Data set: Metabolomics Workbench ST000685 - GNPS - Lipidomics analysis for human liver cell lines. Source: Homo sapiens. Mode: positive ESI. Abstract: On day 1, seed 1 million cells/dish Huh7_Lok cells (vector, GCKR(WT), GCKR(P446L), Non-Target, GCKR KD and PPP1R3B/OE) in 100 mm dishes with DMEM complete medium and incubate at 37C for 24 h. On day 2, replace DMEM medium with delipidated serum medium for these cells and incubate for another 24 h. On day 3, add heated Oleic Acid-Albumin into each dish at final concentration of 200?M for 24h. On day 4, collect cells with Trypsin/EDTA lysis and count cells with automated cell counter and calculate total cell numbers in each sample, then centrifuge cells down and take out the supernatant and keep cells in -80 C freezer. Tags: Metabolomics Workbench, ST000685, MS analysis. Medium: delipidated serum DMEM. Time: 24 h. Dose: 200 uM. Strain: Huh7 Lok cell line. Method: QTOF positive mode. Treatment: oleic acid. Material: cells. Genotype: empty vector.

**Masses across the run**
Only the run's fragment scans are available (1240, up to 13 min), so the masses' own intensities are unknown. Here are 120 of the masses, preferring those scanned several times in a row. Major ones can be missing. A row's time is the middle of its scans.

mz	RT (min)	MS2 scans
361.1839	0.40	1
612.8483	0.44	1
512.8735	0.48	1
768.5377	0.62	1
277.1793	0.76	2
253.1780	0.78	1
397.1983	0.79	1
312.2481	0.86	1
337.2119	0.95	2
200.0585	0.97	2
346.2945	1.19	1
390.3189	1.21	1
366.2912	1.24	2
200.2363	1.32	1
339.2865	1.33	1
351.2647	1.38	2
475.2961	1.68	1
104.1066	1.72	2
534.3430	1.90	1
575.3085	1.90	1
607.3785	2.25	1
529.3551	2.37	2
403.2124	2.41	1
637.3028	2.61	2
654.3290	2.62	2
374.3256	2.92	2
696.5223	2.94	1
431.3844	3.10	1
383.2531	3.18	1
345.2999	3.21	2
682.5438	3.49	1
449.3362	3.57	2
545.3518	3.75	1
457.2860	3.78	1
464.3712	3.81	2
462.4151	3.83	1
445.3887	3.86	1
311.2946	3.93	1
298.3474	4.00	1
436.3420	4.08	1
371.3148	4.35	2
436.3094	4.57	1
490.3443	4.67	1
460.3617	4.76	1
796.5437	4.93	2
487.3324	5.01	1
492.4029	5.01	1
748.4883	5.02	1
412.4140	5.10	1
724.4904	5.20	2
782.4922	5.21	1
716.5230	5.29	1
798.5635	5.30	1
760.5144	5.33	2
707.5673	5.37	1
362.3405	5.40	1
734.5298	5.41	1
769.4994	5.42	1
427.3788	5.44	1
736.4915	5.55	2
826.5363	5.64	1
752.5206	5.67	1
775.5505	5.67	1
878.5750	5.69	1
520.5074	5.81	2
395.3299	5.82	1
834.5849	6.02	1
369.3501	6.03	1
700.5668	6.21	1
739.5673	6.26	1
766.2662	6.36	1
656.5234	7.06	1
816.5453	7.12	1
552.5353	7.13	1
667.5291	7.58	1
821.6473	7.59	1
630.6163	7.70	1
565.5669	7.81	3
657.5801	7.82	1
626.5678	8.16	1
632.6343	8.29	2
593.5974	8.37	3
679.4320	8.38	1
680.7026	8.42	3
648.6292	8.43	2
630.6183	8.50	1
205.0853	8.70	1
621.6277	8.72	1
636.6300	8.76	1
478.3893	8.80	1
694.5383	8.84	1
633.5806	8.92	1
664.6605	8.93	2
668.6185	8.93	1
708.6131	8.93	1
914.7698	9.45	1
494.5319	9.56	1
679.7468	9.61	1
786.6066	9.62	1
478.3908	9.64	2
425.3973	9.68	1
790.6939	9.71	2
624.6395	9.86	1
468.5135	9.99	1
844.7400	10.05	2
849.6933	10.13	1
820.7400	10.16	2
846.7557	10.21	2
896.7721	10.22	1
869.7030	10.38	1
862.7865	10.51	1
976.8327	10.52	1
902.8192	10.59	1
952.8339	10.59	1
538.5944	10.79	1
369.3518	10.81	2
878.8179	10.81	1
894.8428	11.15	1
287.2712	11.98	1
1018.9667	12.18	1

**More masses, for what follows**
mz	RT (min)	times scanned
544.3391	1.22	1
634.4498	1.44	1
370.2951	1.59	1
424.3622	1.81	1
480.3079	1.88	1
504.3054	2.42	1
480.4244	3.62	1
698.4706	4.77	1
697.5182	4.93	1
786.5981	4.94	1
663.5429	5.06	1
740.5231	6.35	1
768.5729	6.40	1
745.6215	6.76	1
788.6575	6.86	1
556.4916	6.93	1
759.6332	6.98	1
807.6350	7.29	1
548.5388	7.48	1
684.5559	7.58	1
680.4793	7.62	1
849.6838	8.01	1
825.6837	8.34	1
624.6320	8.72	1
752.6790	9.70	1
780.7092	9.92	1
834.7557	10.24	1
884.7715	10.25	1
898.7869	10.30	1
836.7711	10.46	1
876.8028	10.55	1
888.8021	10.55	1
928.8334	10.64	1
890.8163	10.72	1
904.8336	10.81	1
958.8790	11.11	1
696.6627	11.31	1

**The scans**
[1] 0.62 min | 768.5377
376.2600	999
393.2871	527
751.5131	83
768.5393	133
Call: [2M+NH4]+ of C21H33N3O3; best candidate, uncertain: CC(C)(C)C(=O)Nc1cc(NC(=O)C(C)(C)C)cc(NC(=O)C(C)(C)C)c1. This ion alone may not settle the call. (p = 0.64).
Annotated peaks:
- m/z 768.5393 C42H70N7O6+ (precursor)
- m/z 751.5131 C42H67N6O6+ loss of NH3

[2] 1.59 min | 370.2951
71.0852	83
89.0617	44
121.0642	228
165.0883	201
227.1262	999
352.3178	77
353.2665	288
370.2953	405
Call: [M+NH4]+ of C21H36O4; a weak lead is CCCCCCC(C)(C)c1ccc(OCCOCCOCCO)cc1 or something close to it. (p = 0.51).
Candidates for C21H36O4 [M+NH4]+, with the chance of each:
- CCCCCCC(C)(C)c1ccc(OCCOCCOCCO)cc1 0.43
- 2-[2-[2-(4-nonylphenoxy)ethoxy]ethoxy]ethanol, CCCCCCCCCc1ccc(OCCOCCOCCO)cc1 0.03
- not listed 0.54
Annotated peaks:
- m/z 370.2953 C21H40NO4+ (precursor)
- m/z 353.2665 C21H37O4+ loss of NH3
- m/z 227.1262 C12H19O4+ loss of C9H21N
- m/z 121.0642 C8H9O+
- m/z 71.0852 C5H11+

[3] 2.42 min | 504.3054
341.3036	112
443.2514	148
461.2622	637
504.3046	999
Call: [M+Na]+ of LPE 18:0, C23H48NO7P; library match, given at the level the spectrum supports.
Annotated peaks:
- m/z 504.3046 C23H48NNaO7P+ (precursor)
- m/z 461.2622 C21H43NaO7P+ loss of C2H5N
- m/z 443.2514 C21H41NaO6P+ loss of C2H7NO
- m/z 341.3036 C21H41O3+ loss of C2H7NNaO4P

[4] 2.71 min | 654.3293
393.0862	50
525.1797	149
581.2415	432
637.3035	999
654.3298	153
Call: [M+NH4]+ of C33H50O8P2; best candidate, uncertain: CC(C)(C)c1ccc(OP2(=O)OCC3(CO2)COP(=O)(Oc2ccc(C(C)(C)C)cc2C(C)(C)C)OC3)c(C(C)(C)C)c1. (p = 0.63).
Candidates for C33H50O8P2 [M+NH4]+, with the chance of each:
- CC(C)(C)c1ccc(OP2(=O)OCC3(CO2)COP(=O)(Oc2ccc(C(C)(C)C)cc2C(C)(C)C)OC3)c(C(C)(C)C)c1 0.63
- not listed 0.37
Annotated peaks:
- m/z 654.3298 C33H54NO8P2+ (precursor)
- m/z 637.3035 C33H51O8P2+ loss of NH3
- m/z 581.2415 C29H43O8P2+ loss of C4H11N
- m/z 525.1797 C25H35O8P2+ loss of C8H19N
- m/z 393.0862 C15H23O8P2+

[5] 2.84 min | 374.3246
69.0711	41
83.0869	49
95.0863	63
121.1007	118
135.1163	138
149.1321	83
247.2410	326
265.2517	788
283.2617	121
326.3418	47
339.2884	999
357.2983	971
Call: [M+NH4]+ of MG 18:1, C21H40O4. (p = 0.91).
Annotated peaks:
- m/z 357.2983 C21H41O4+ loss of NH3
- m/z 339.2884 C21H39O3+ loss of H2O + NH3
- m/z 283.2617 C18H35O2+ loss of C3H9NO2
- m/z 265.2517 C18H33O+
- m/z 247.2410 C18H31+
- m/z 149.1321 C11H17+
- m/z 135.1163 C10H15+
- m/z 121.1007 C9H13+
- m/z 95.0863 C7H11+
- m/z 69.0711 C5H9+

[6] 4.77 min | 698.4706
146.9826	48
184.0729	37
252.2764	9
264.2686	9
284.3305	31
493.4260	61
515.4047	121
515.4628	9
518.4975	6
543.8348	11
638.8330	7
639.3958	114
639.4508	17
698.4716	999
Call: Likely the lipid PC 28:1 (C36H70NO8P, [M+Na]+). (p = 0.82).
Annotated peaks:
- m/z 698.4716 C36H70NNaO8P+ (precursor)
- m/z 639.3958 C33H61NaO8P+ loss of C3H9N
- m/z 515.4628 C31H63O5+ loss of C5H7NNaO3P
- m/z 284.3305 C19H42N+
- m/z 264.2686 C18H34N+

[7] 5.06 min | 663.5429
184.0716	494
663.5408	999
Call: sphingomyelin; SM 31:0;O2; C36H75N2O6P; [M+H]+. Sum composition; the individual chains are not resolved.
Annotated peaks:
- m/z 663.5408 C36H76N2O6P+ (precursor)
- m/z 184.0716 C5H15NO4P+

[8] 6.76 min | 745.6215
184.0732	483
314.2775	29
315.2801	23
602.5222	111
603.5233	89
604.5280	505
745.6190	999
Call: sphingomyelin; SM 37:1;O2; C42H85N2O6P; [M+H]+. Only the total of carbons and double bonds is known.
Annotated peaks:
- m/z 745.6190 C42H86N2O6P+ (precursor)
- m/z 184.0732 C5H15NO4P+

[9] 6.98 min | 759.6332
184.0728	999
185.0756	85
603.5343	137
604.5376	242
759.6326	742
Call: SM 38:1;O2, C43H87N2O6P, [M+H]+; sphingomyelin by its class-specific fragments.
Annotated peaks:
- m/z 759.6326 C43H88N2O6P+ (precursor)
- m/z 184.0728 C5H15NO4P+

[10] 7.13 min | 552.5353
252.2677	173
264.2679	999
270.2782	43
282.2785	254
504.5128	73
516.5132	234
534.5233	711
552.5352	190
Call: [M+H]+ of Cer 18:1;O2/17:0, C35H69NO3 (rule-based lipid annotation).
Annotated peaks:
- m/z 552.5352 C35H70NO3+ (precursor)
- m/z 534.5233 C35H68NO2+ loss of H2O
- m/z 516.5132 C35H66NO+ loss of 2 H2O
- m/z 504.5128 C34H66NO+ loss of CH4O2
- m/z 282.2785 C18H36NO+
- m/z 270.2782 C17H36NO+
- m/z 264.2679 C18H34N+
- m/z 252.2677 C17H34N+

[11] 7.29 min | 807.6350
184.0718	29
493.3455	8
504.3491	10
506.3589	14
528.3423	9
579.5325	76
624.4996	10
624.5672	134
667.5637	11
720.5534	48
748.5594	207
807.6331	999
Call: [M+Na]+ of SM 40:2;O2, C45H89N2O6P. (p = 0.94).
Annotated peaks:
- m/z 807.6331 C45H89N2NaO6P+ (precursor)
- m/z 748.5594 C42H80NNaO6P+ loss of C3H9N

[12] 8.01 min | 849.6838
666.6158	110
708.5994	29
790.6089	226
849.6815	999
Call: [M+Na]+ of SM 43:2;O2, C48H95N2O6P. (p = 0.96).
Annotated peaks:
- m/z 849.6815 C48H95N2NaO6P+ (precursor)
- m/z 790.6089 C45H86NNaO6P+ loss of C3H9N

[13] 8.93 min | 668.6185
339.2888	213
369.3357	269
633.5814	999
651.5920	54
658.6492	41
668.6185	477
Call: The fragments point to diacylglycerol: DG 18:1_20:0, C41H78O5, [M+NH4]+.
Annotated peaks:
- m/z 668.6185 C41H82NO5+ (precursor)
- m/z 651.5920 C41H79O5+ loss of NH3
- m/z 633.5814 C41H77O4+ loss of H2O + NH3
- m/z 369.3357 C23H45O3+
- m/z 339.2888 C21H39O3+

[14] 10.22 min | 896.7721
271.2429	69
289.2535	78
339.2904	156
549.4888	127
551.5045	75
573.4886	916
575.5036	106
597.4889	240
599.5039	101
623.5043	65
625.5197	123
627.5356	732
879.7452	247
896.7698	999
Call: Lipid: TG 54:6 (C57H98O6, [M+NH4]+).
Annotated peaks:
- m/z 896.7698 C57H102NO6+ (precursor)
- m/z 879.7452 C57H99O6+ loss of NH3
- m/z 627.5356 C41H71O4+
- m/z 625.5197 C41H69O4+
- m/z 623.5043 C41H67O4+
- m/z 599.5039 C39H67O4+
- m/z 597.4889 C39H65O4+
- m/z 575.5036 C37H67O4+
- m/z 573.4886 C37H65O4+
- m/z 551.5045 C35H67O4+
- m/z 549.4888 C35H65O4+
- m/z 339.2904 C21H39O3+
- m/z 289.2535 C20H33O+
- m/z 271.2429 C20H31+

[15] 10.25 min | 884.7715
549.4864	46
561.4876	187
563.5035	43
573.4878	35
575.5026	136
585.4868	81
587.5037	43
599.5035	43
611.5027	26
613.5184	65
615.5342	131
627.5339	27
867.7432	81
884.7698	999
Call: Level 3: TG 53:5 | C56H98O6 | [M+NH4]+.
Annotated peaks:
- m/z 884.7698 C56H102NO6+ (precursor)
- m/z 867.7432 C56H99O6+ loss of NH3
- m/z 627.5339 C41H71O4+
- m/z 615.5342 C40H71O4+
- m/z 613.5184 C40H69O4+
- m/z 611.5027 C40H67O4+
- m/z 599.5035 C39H67O4+
- m/z 587.5037 C38H67O4+
- m/z 585.4868 C38H65O4+
- m/z 575.5026 C37H67O4+
- m/z 573.4878 C37H65O4+
- m/z 563.5035 C36H67O4+
- m/z 561.4876 C36H65O4+
- m/z 549.4864 C35H65O4+

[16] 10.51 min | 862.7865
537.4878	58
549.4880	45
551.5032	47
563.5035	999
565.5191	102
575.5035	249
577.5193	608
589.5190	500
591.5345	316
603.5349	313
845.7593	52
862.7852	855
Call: triacylglycerol; TG 51:2; C54H100O6; [M+NH4]+.
Annotated peaks:
- m/z 862.7852 C54H104NO6+ (precursor)
- m/z 845.7593 C54H101O6+ loss of NH3
- m/z 603.5349 C39H71O4+
- m/z 591.5345 C38H71O4+
- m/z 589.5190 C38H69O4+
- m/z 577.5193 C37H69O4+
- m/z 575.5035 C37H67O4+
- m/z 565.5191 C36H69O4+
- m/z 563.5035 C36H67O4+
- m/z 551.5032 C35H67O4+
- m/z 549.4880 C35H65O4+
- m/z 537.4878 C34H65O4+

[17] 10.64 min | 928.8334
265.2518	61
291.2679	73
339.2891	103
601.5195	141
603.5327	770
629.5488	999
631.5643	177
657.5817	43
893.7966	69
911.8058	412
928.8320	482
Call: [M+NH4]+ of TG 56:4, C59H106O6 (rule-based lipid annotation). Only the total of carbons and double bonds is known.
Annotated peaks:
- m/z 928.8320 C59H110NO6+ (precursor)
- m/z 911.8058 C59H107O6+ loss of NH3
- m/z 893.7966 C59H105O5+ loss of H2O + NH3
- m/z 657.5817 C43H77O4+
- m/z 631.5643 C41H75O4+
- m/z 629.5488 C41H73O4+
- m/z 603.5327 C39H71O4+
- m/z 601.5195 C39H69O4+
- m/z 339.2891 C21H39O3+
- m/z 291.2679 C20H35O+
- m/z 265.2518 C18H33O+

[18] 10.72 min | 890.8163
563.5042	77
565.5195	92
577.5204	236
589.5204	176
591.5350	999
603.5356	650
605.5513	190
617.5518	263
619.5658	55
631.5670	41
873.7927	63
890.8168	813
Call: triacylglycerol; TG 53:2; C56H104O6; [M+NH4]+.
Annotated peaks:
- m/z 890.8168 C56H108NO6+ (precursor)
- m/z 873.7927 C56H105O6+ loss of NH3
- m/z 631.5670 C41H75O4+
- m/z 619.5658 C40H75O4+
- m/z 617.5518 C40H73O4+
- m/z 605.5513 C39H73O4+
- m/z 603.5356 C39H71O4+
- m/z 591.5350 C38H71O4+
- m/z 589.5204 C38H69O4+
- m/z 577.5204 C37H69O4+
- m/z 565.5195 C36H69O4+
- m/z 563.5042 C36H67O4+

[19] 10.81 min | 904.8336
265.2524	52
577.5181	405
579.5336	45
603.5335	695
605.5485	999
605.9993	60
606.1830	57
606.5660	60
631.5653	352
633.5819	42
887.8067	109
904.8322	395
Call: [M+NH4]+ of TG 54:2, C57H106O6 (rule-based lipid annotation). Sum composition; the individual chains are not resolved.
Annotated peaks:
- m/z 904.8322 C57H110NO6+ (precursor)
- m/z 887.8067 C57H107O6+ loss of NH3
- m/z 633.5819 C41H77O4+
- m/z 631.5653 C41H75O4+
- m/z 605.5485 C39H73O4+
- m/z 603.5335 C39H71O4+
- m/z 579.5336 C37H71O4+
- m/z 577.5181 C37H69O4+
- m/z 265.2524 C18H33O+

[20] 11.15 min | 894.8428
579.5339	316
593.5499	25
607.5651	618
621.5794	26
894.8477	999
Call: Level 3: TG 53:0 | C56H108O6 | [M+NH4]+. Sum composition; the individual chains are not resolved.
Annotated peaks:
- m/z 894.8477 C56H112NO6+ (precursor)
- m/z 621.5794 C40H77O4+
- m/z 607.5651 C39H75O4+
- m/z 593.5499 C38H73O4+
- m/z 579.5339 C37H71O4+

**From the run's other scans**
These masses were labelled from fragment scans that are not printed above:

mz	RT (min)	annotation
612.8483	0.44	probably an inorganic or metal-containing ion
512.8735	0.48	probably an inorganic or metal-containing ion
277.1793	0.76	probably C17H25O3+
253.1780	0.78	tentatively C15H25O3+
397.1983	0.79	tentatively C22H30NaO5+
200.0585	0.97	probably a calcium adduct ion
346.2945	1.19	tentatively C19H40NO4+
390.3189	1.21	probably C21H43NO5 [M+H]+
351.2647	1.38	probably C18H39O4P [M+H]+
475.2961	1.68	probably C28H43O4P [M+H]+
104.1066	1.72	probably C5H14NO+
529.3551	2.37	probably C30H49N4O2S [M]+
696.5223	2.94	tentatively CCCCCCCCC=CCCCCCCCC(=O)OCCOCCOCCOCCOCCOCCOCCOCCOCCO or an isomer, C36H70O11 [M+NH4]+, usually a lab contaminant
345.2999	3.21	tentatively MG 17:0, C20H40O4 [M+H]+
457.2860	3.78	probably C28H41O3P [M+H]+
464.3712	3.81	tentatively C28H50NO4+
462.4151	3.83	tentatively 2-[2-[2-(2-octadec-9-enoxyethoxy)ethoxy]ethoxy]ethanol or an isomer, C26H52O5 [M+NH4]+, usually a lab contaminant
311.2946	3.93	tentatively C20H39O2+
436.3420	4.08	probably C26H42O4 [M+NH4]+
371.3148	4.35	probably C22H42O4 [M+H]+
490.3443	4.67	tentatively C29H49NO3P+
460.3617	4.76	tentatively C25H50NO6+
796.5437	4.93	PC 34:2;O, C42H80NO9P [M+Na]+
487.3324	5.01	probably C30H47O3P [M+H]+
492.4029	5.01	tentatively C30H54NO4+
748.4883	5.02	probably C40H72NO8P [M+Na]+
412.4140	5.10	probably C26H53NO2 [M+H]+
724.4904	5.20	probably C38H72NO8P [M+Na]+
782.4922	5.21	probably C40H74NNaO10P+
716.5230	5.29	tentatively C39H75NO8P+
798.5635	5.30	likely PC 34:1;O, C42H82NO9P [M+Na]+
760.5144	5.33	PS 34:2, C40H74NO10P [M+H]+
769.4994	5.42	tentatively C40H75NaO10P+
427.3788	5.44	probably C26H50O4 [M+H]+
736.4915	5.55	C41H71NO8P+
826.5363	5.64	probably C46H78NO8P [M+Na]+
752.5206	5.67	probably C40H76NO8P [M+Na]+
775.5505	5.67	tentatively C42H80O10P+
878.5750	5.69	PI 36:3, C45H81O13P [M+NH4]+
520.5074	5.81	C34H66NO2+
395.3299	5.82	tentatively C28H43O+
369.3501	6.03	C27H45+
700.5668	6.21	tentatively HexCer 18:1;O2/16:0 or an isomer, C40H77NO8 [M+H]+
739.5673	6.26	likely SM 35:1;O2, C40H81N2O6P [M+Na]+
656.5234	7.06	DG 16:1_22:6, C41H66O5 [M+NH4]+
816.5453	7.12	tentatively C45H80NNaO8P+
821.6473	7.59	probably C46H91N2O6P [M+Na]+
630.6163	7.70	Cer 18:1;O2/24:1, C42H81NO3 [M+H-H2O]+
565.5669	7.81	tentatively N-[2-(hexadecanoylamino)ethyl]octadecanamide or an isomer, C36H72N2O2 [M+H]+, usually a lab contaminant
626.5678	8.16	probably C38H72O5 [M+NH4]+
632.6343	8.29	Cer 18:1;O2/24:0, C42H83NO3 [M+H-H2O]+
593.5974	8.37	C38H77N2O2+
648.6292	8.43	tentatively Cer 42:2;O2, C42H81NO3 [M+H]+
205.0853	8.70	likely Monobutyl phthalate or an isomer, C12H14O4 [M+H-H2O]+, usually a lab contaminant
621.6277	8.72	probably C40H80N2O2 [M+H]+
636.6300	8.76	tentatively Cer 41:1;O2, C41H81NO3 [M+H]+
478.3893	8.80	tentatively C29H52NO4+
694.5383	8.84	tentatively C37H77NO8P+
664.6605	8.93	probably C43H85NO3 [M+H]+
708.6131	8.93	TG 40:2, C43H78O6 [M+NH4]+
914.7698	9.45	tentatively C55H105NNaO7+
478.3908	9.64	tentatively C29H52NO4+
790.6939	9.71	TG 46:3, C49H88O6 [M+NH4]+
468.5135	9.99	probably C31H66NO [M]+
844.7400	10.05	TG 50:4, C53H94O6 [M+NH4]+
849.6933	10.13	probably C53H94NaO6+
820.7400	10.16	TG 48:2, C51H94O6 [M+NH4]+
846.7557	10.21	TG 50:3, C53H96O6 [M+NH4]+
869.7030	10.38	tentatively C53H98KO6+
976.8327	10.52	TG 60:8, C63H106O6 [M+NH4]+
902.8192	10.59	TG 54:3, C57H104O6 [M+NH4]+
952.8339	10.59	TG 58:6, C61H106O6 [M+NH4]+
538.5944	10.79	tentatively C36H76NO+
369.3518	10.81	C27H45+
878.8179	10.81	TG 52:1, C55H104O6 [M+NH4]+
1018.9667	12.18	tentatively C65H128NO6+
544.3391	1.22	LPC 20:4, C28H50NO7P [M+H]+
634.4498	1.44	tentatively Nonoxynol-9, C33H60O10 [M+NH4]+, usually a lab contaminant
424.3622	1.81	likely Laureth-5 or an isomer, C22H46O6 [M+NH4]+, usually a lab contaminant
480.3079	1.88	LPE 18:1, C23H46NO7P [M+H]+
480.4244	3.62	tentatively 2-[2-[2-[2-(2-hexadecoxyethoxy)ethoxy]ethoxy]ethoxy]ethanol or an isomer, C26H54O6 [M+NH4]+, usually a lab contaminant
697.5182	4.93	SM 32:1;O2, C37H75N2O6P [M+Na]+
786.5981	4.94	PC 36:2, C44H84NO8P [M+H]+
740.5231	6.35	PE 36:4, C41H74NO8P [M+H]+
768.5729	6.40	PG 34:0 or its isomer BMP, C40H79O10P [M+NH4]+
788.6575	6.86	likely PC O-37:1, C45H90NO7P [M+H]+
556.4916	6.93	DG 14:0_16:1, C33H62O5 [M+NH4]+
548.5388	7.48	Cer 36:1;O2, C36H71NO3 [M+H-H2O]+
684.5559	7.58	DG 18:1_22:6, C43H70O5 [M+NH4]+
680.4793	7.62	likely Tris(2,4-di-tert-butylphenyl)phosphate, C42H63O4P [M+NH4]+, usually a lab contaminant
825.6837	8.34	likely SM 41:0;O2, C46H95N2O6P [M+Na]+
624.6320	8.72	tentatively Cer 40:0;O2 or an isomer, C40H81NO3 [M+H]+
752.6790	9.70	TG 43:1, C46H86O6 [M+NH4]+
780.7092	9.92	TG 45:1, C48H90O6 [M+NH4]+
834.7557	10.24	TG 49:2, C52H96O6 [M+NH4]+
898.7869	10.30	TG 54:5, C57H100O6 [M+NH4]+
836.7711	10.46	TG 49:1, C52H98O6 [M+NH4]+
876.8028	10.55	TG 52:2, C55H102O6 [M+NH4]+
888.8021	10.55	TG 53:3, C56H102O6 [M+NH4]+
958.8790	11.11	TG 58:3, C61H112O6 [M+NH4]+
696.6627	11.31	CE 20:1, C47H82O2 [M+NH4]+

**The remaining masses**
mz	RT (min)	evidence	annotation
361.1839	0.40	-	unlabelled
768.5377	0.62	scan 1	tentatively CC(C)(C)C(=O)Nc1cc(NC(=O)C(C)(C)C)cc(NC(=O)C(C)(C)C)c1, C21H33N3O3 [2M+NH4]+, usually a lab contaminant
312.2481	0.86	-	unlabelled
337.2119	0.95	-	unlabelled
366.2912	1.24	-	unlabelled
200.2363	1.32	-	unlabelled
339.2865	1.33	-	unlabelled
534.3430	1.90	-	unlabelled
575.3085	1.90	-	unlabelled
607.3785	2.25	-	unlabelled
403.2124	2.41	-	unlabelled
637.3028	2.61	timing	probably [M+H]+ of the molecule that gives 654.3290 (C33H50O8P2), usually a lab contaminant
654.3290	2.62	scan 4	tentatively CC(C)(C)c1ccc(OP2(=O)OCC3(CO2)COP(=O)(Oc2ccc(C(C)(C)C)cc2C(C)(C)C)OC3)c(C(C)(C)C)c1, C33H50O8P2 [M+NH4]+, usually a lab contaminant
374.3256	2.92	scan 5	MG 18:1, C21H40O4 [M+NH4]+
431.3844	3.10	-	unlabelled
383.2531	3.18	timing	probably [M+K]+ of the molecule that gives 345.2999 (tentatively MG 17:0)
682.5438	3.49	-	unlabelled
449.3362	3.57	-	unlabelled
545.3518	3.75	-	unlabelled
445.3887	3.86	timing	probably [M+H]+ of the molecule that gives 462.4151 (C26H52O5), usually a lab contaminant
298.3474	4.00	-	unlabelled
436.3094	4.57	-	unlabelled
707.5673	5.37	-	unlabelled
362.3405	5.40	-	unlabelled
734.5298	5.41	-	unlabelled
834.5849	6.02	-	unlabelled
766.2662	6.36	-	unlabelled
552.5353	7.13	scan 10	Cer 18:1;O2/17:0, C35H69NO3 [M+H]+
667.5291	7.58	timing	probably [M+H]+ of the molecule that gives 684.5559 (DG 18:1_22:6)
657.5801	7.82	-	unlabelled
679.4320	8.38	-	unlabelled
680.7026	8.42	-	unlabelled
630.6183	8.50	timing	probably [M+H-H2O]+ of the molecule that gives 648.6292 (tentatively Cer 42:2;O2)
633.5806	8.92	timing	probably [M+H-H2O]+ of the molecule that gives 668.6185 (DG 18:1_20:0)
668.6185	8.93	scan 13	DG 18:1_20:0, C41H78O5 [M+NH4]+
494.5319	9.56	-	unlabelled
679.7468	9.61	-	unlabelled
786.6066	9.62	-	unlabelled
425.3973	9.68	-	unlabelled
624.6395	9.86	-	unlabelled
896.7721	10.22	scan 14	TG 54:6, C57H98O6 [M+NH4]+
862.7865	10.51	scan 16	TG 51:2, C54H100O6 [M+NH4]+
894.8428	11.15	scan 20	TG 53:0, C56H108O6 [M+NH4]+
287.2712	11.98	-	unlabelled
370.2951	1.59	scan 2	tentatively CCCCCCC(C)(C)c1ccc(OCCOCCOCCO)cc1 or an isomer, C21H36O4 [M+NH4]+, usually a lab contaminant
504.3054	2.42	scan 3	putatively LPE 18:0, C23H48NO7P [M+Na]+
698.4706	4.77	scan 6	likely PC 28:1, C36H70NO8P [M+Na]+
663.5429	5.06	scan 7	SM 31:0;O2, C36H75N2O6P [M+H]+
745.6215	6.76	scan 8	SM 37:1;O2, C42H85N2O6P [M+H]+
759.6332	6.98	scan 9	SM 38:1;O2, C43H87N2O6P [M+H]+
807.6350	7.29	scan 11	SM 40:2;O2, C45H89N2O6P [M+Na]+
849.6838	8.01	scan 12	SM 43:2;O2, C48H95N2O6P [M+Na]+
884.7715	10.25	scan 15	TG 53:5, C56H98O6 [M+NH4]+
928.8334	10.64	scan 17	TG 56:4, C59H106O6 [M+NH4]+
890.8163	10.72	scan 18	TG 53:2, C56H104O6 [M+NH4]+
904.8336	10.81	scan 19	TG 54:2, C57H106O6 [M+NH4]+

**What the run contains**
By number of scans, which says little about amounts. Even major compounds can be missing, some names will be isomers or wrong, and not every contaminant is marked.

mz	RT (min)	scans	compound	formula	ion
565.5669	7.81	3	tentatively N-[2-(hexadecanoylamino)ethyl]octadecanamide or an isomer, usually a lab contaminant	C36H72N2O2	[M+H]+
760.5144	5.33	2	PS 34:2	C40H74NO10P	[M+H]+
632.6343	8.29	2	Cer 18:1;O2/24:0	C42H83NO3	[M+H-H2O]+
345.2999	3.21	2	tentatively MG 17:0	C20H40O4	[M+H]+
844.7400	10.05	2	TG 50:4	C53H94O6	[M+NH4]+
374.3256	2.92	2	MG 18:1	C21H40O4	[M+NH4]+
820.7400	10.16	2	TG 48:2	C51H94O6	[M+NH4]+
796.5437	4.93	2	PC 34:2;O	C42H80NO9P	[M+Na]+
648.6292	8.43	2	tentatively Cer 42:2;O2	C42H81NO3	[M+H]+
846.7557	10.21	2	TG 50:3	C53H96O6	[M+NH4]+
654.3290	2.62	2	tentatively CC(C)(C)c1ccc(OP2(=O)OCC3(CO2)COP(=O)(Oc2ccc(C(C)(C)C)cc2C(C)(C)C)OC3)c(C(C)(C)C)c1, usually a lab contaminant	C33H50O8P2	[M+NH4]+
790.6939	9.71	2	TG 46:3	C49H88O6	[M+NH4]+
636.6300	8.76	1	tentatively Cer 41:1;O2	C41H81NO3	[M+H]+
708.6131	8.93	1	TG 40:2	C43H78O6	[M+NH4]+
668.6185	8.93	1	DG 18:1_20:0	C41H78O5	[M+NH4]+
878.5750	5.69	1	PI 36:3	C45H81O13P	[M+NH4]+
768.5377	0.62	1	tentatively CC(C)(C)C(=O)Nc1cc(NC(=O)C(C)(C)C)cc(NC(=O)C(C)(C)C)c1, usually a lab contaminant	C21H33N3O3	[2M+NH4]+
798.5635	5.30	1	likely PC 34:1;O	C42H82NO9P	[M+Na]+
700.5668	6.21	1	tentatively HexCer 18:1;O2/16:0 or an isomer	C40H77NO8	[M+H]+
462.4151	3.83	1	tentatively 2-[2-[2-(2-octadec-9-enoxyethoxy)ethoxy]ethoxy]ethanol or an isomer, usually a lab contaminant	C26H52O5	[M+NH4]+
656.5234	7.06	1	DG 16:1_22:6	C41H66O5	[M+NH4]+
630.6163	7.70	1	Cer 18:1;O2/24:1	C42H81NO3	[M+H-H2O]+
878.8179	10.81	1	TG 52:1	C55H104O6	[M+NH4]+
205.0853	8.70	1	likely Monobutyl phthalate or an isomer, usually a lab contaminant	C12H14O4	[M+H-H2O]+
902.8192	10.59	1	TG 54:3	C57H104O6	[M+NH4]+
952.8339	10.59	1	TG 58:6	C61H106O6	[M+NH4]+
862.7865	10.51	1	TG 51:2	C54H100O6	[M+NH4]+
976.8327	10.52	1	TG 60:8	C63H106O6	[M+NH4]+
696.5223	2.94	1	tentatively CCCCCCCCC=CCCCCCCCC(=O)OCCOCCOCCOCCOCCOCCOCCOCCOCCO or an isomer, usually a lab contaminant	C36H70O11	[M+NH4]+
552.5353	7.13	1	Cer 18:1;O2/17:0	C35H69NO3	[M+H]+
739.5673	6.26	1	likely SM 35:1;O2	C40H81N2O6P	[M+Na]+
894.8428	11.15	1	TG 53:0	C56H108O6	[M+NH4]+
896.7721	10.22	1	TG 54:6	C57H98O6	[M+NH4]+
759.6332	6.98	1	SM 38:1;O2	C43H87N2O6P	[M+H]+
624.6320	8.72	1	tentatively Cer 40:0;O2 or an isomer	C40H81NO3	[M+H]+
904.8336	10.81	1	TG 54:2	C57H106O6	[M+NH4]+
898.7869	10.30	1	TG 54:5	C57H100O6	[M+NH4]+
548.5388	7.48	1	Cer 36:1;O2	C36H71NO3	[M+H-H2O]+
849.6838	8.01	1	SM 43:2;O2	C48H95N2O6P	[M+Na]+
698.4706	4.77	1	likely PC 28:1	C36H70NO8P	[M+Na]+
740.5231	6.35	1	PE 36:4	C41H74NO8P	[M+H]+
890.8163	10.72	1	TG 53:2	C56H104O6	[M+NH4]+
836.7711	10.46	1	TG 49:1	C52H98O6	[M+NH4]+
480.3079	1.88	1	LPE 18:1	C23H46NO7P	[M+H]+
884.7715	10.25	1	TG 53:5	C56H98O6	[M+NH4]+
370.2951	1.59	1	tentatively CCCCCCC(C)(C)c1ccc(OCCOCCOCCO)cc1 or an isomer, usually a lab contaminant	C21H36O4	[M+NH4]+
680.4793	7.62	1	likely Tris(2,4-di-tert-butylphenyl)phosphate, usually a lab contaminant	C42H63O4P	[M+NH4]+
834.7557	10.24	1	TG 49:2	C52H96O6	[M+NH4]+
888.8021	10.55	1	TG 53:3	C56H102O6	[M+NH4]+
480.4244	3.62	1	tentatively 2-[2-[2-[2-(2-hexadecoxyethoxy)ethoxy]ethoxy]ethoxy]ethanol or an isomer, usually a lab contaminant	C26H54O6	[M+NH4]+
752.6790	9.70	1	TG 43:1	C46H86O6	[M+NH4]+
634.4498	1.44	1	tentatively Nonoxynol-9, usually a lab contaminant	C33H60O10	[M+NH4]+
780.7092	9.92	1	TG 45:1	C48H90O6	[M+NH4]+
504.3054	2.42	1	putatively LPE 18:0	C23H48NO7P	[M+Na]+
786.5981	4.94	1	PC 36:2	C44H84NO8P	[M+H]+
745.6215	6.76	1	SM 37:1;O2	C42H85N2O6P	[M+H]+
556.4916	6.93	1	DG 14:0_16:1	C33H62O5	[M+NH4]+
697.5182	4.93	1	SM 32:1;O2	C37H75N2O6P	[M+Na]+
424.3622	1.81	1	likely Laureth-5 or an isomer, usually a lab contaminant	C22H46O6	[M+NH4]+
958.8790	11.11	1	TG 58:3	C61H112O6	[M+NH4]+
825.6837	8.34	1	likely SM 41:0;O2	C46H95N2O6P	[M+Na]+
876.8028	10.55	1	TG 52:2	C55H102O6	[M+NH4]+
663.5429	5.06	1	SM 31:0;O2	C36H75N2O6P	[M+H]+
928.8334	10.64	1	TG 56:4	C59H106O6	[M+NH4]+
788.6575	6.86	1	likely PC O-37:1	C45H90NO7P	[M+H]+
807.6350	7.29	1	SM 40:2;O2	C45H89N2O6P	[M+Na]+
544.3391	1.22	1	LPC 20:4	C28H50NO7P	[M+H]+
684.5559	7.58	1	DG 18:1_22:6	C43H70O5	[M+NH4]+
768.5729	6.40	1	PG 34:0 or its isomer BMP	C40H79O10P	[M+NH4]+
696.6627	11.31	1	CE 20:1	C47H82O2	[M+NH4]+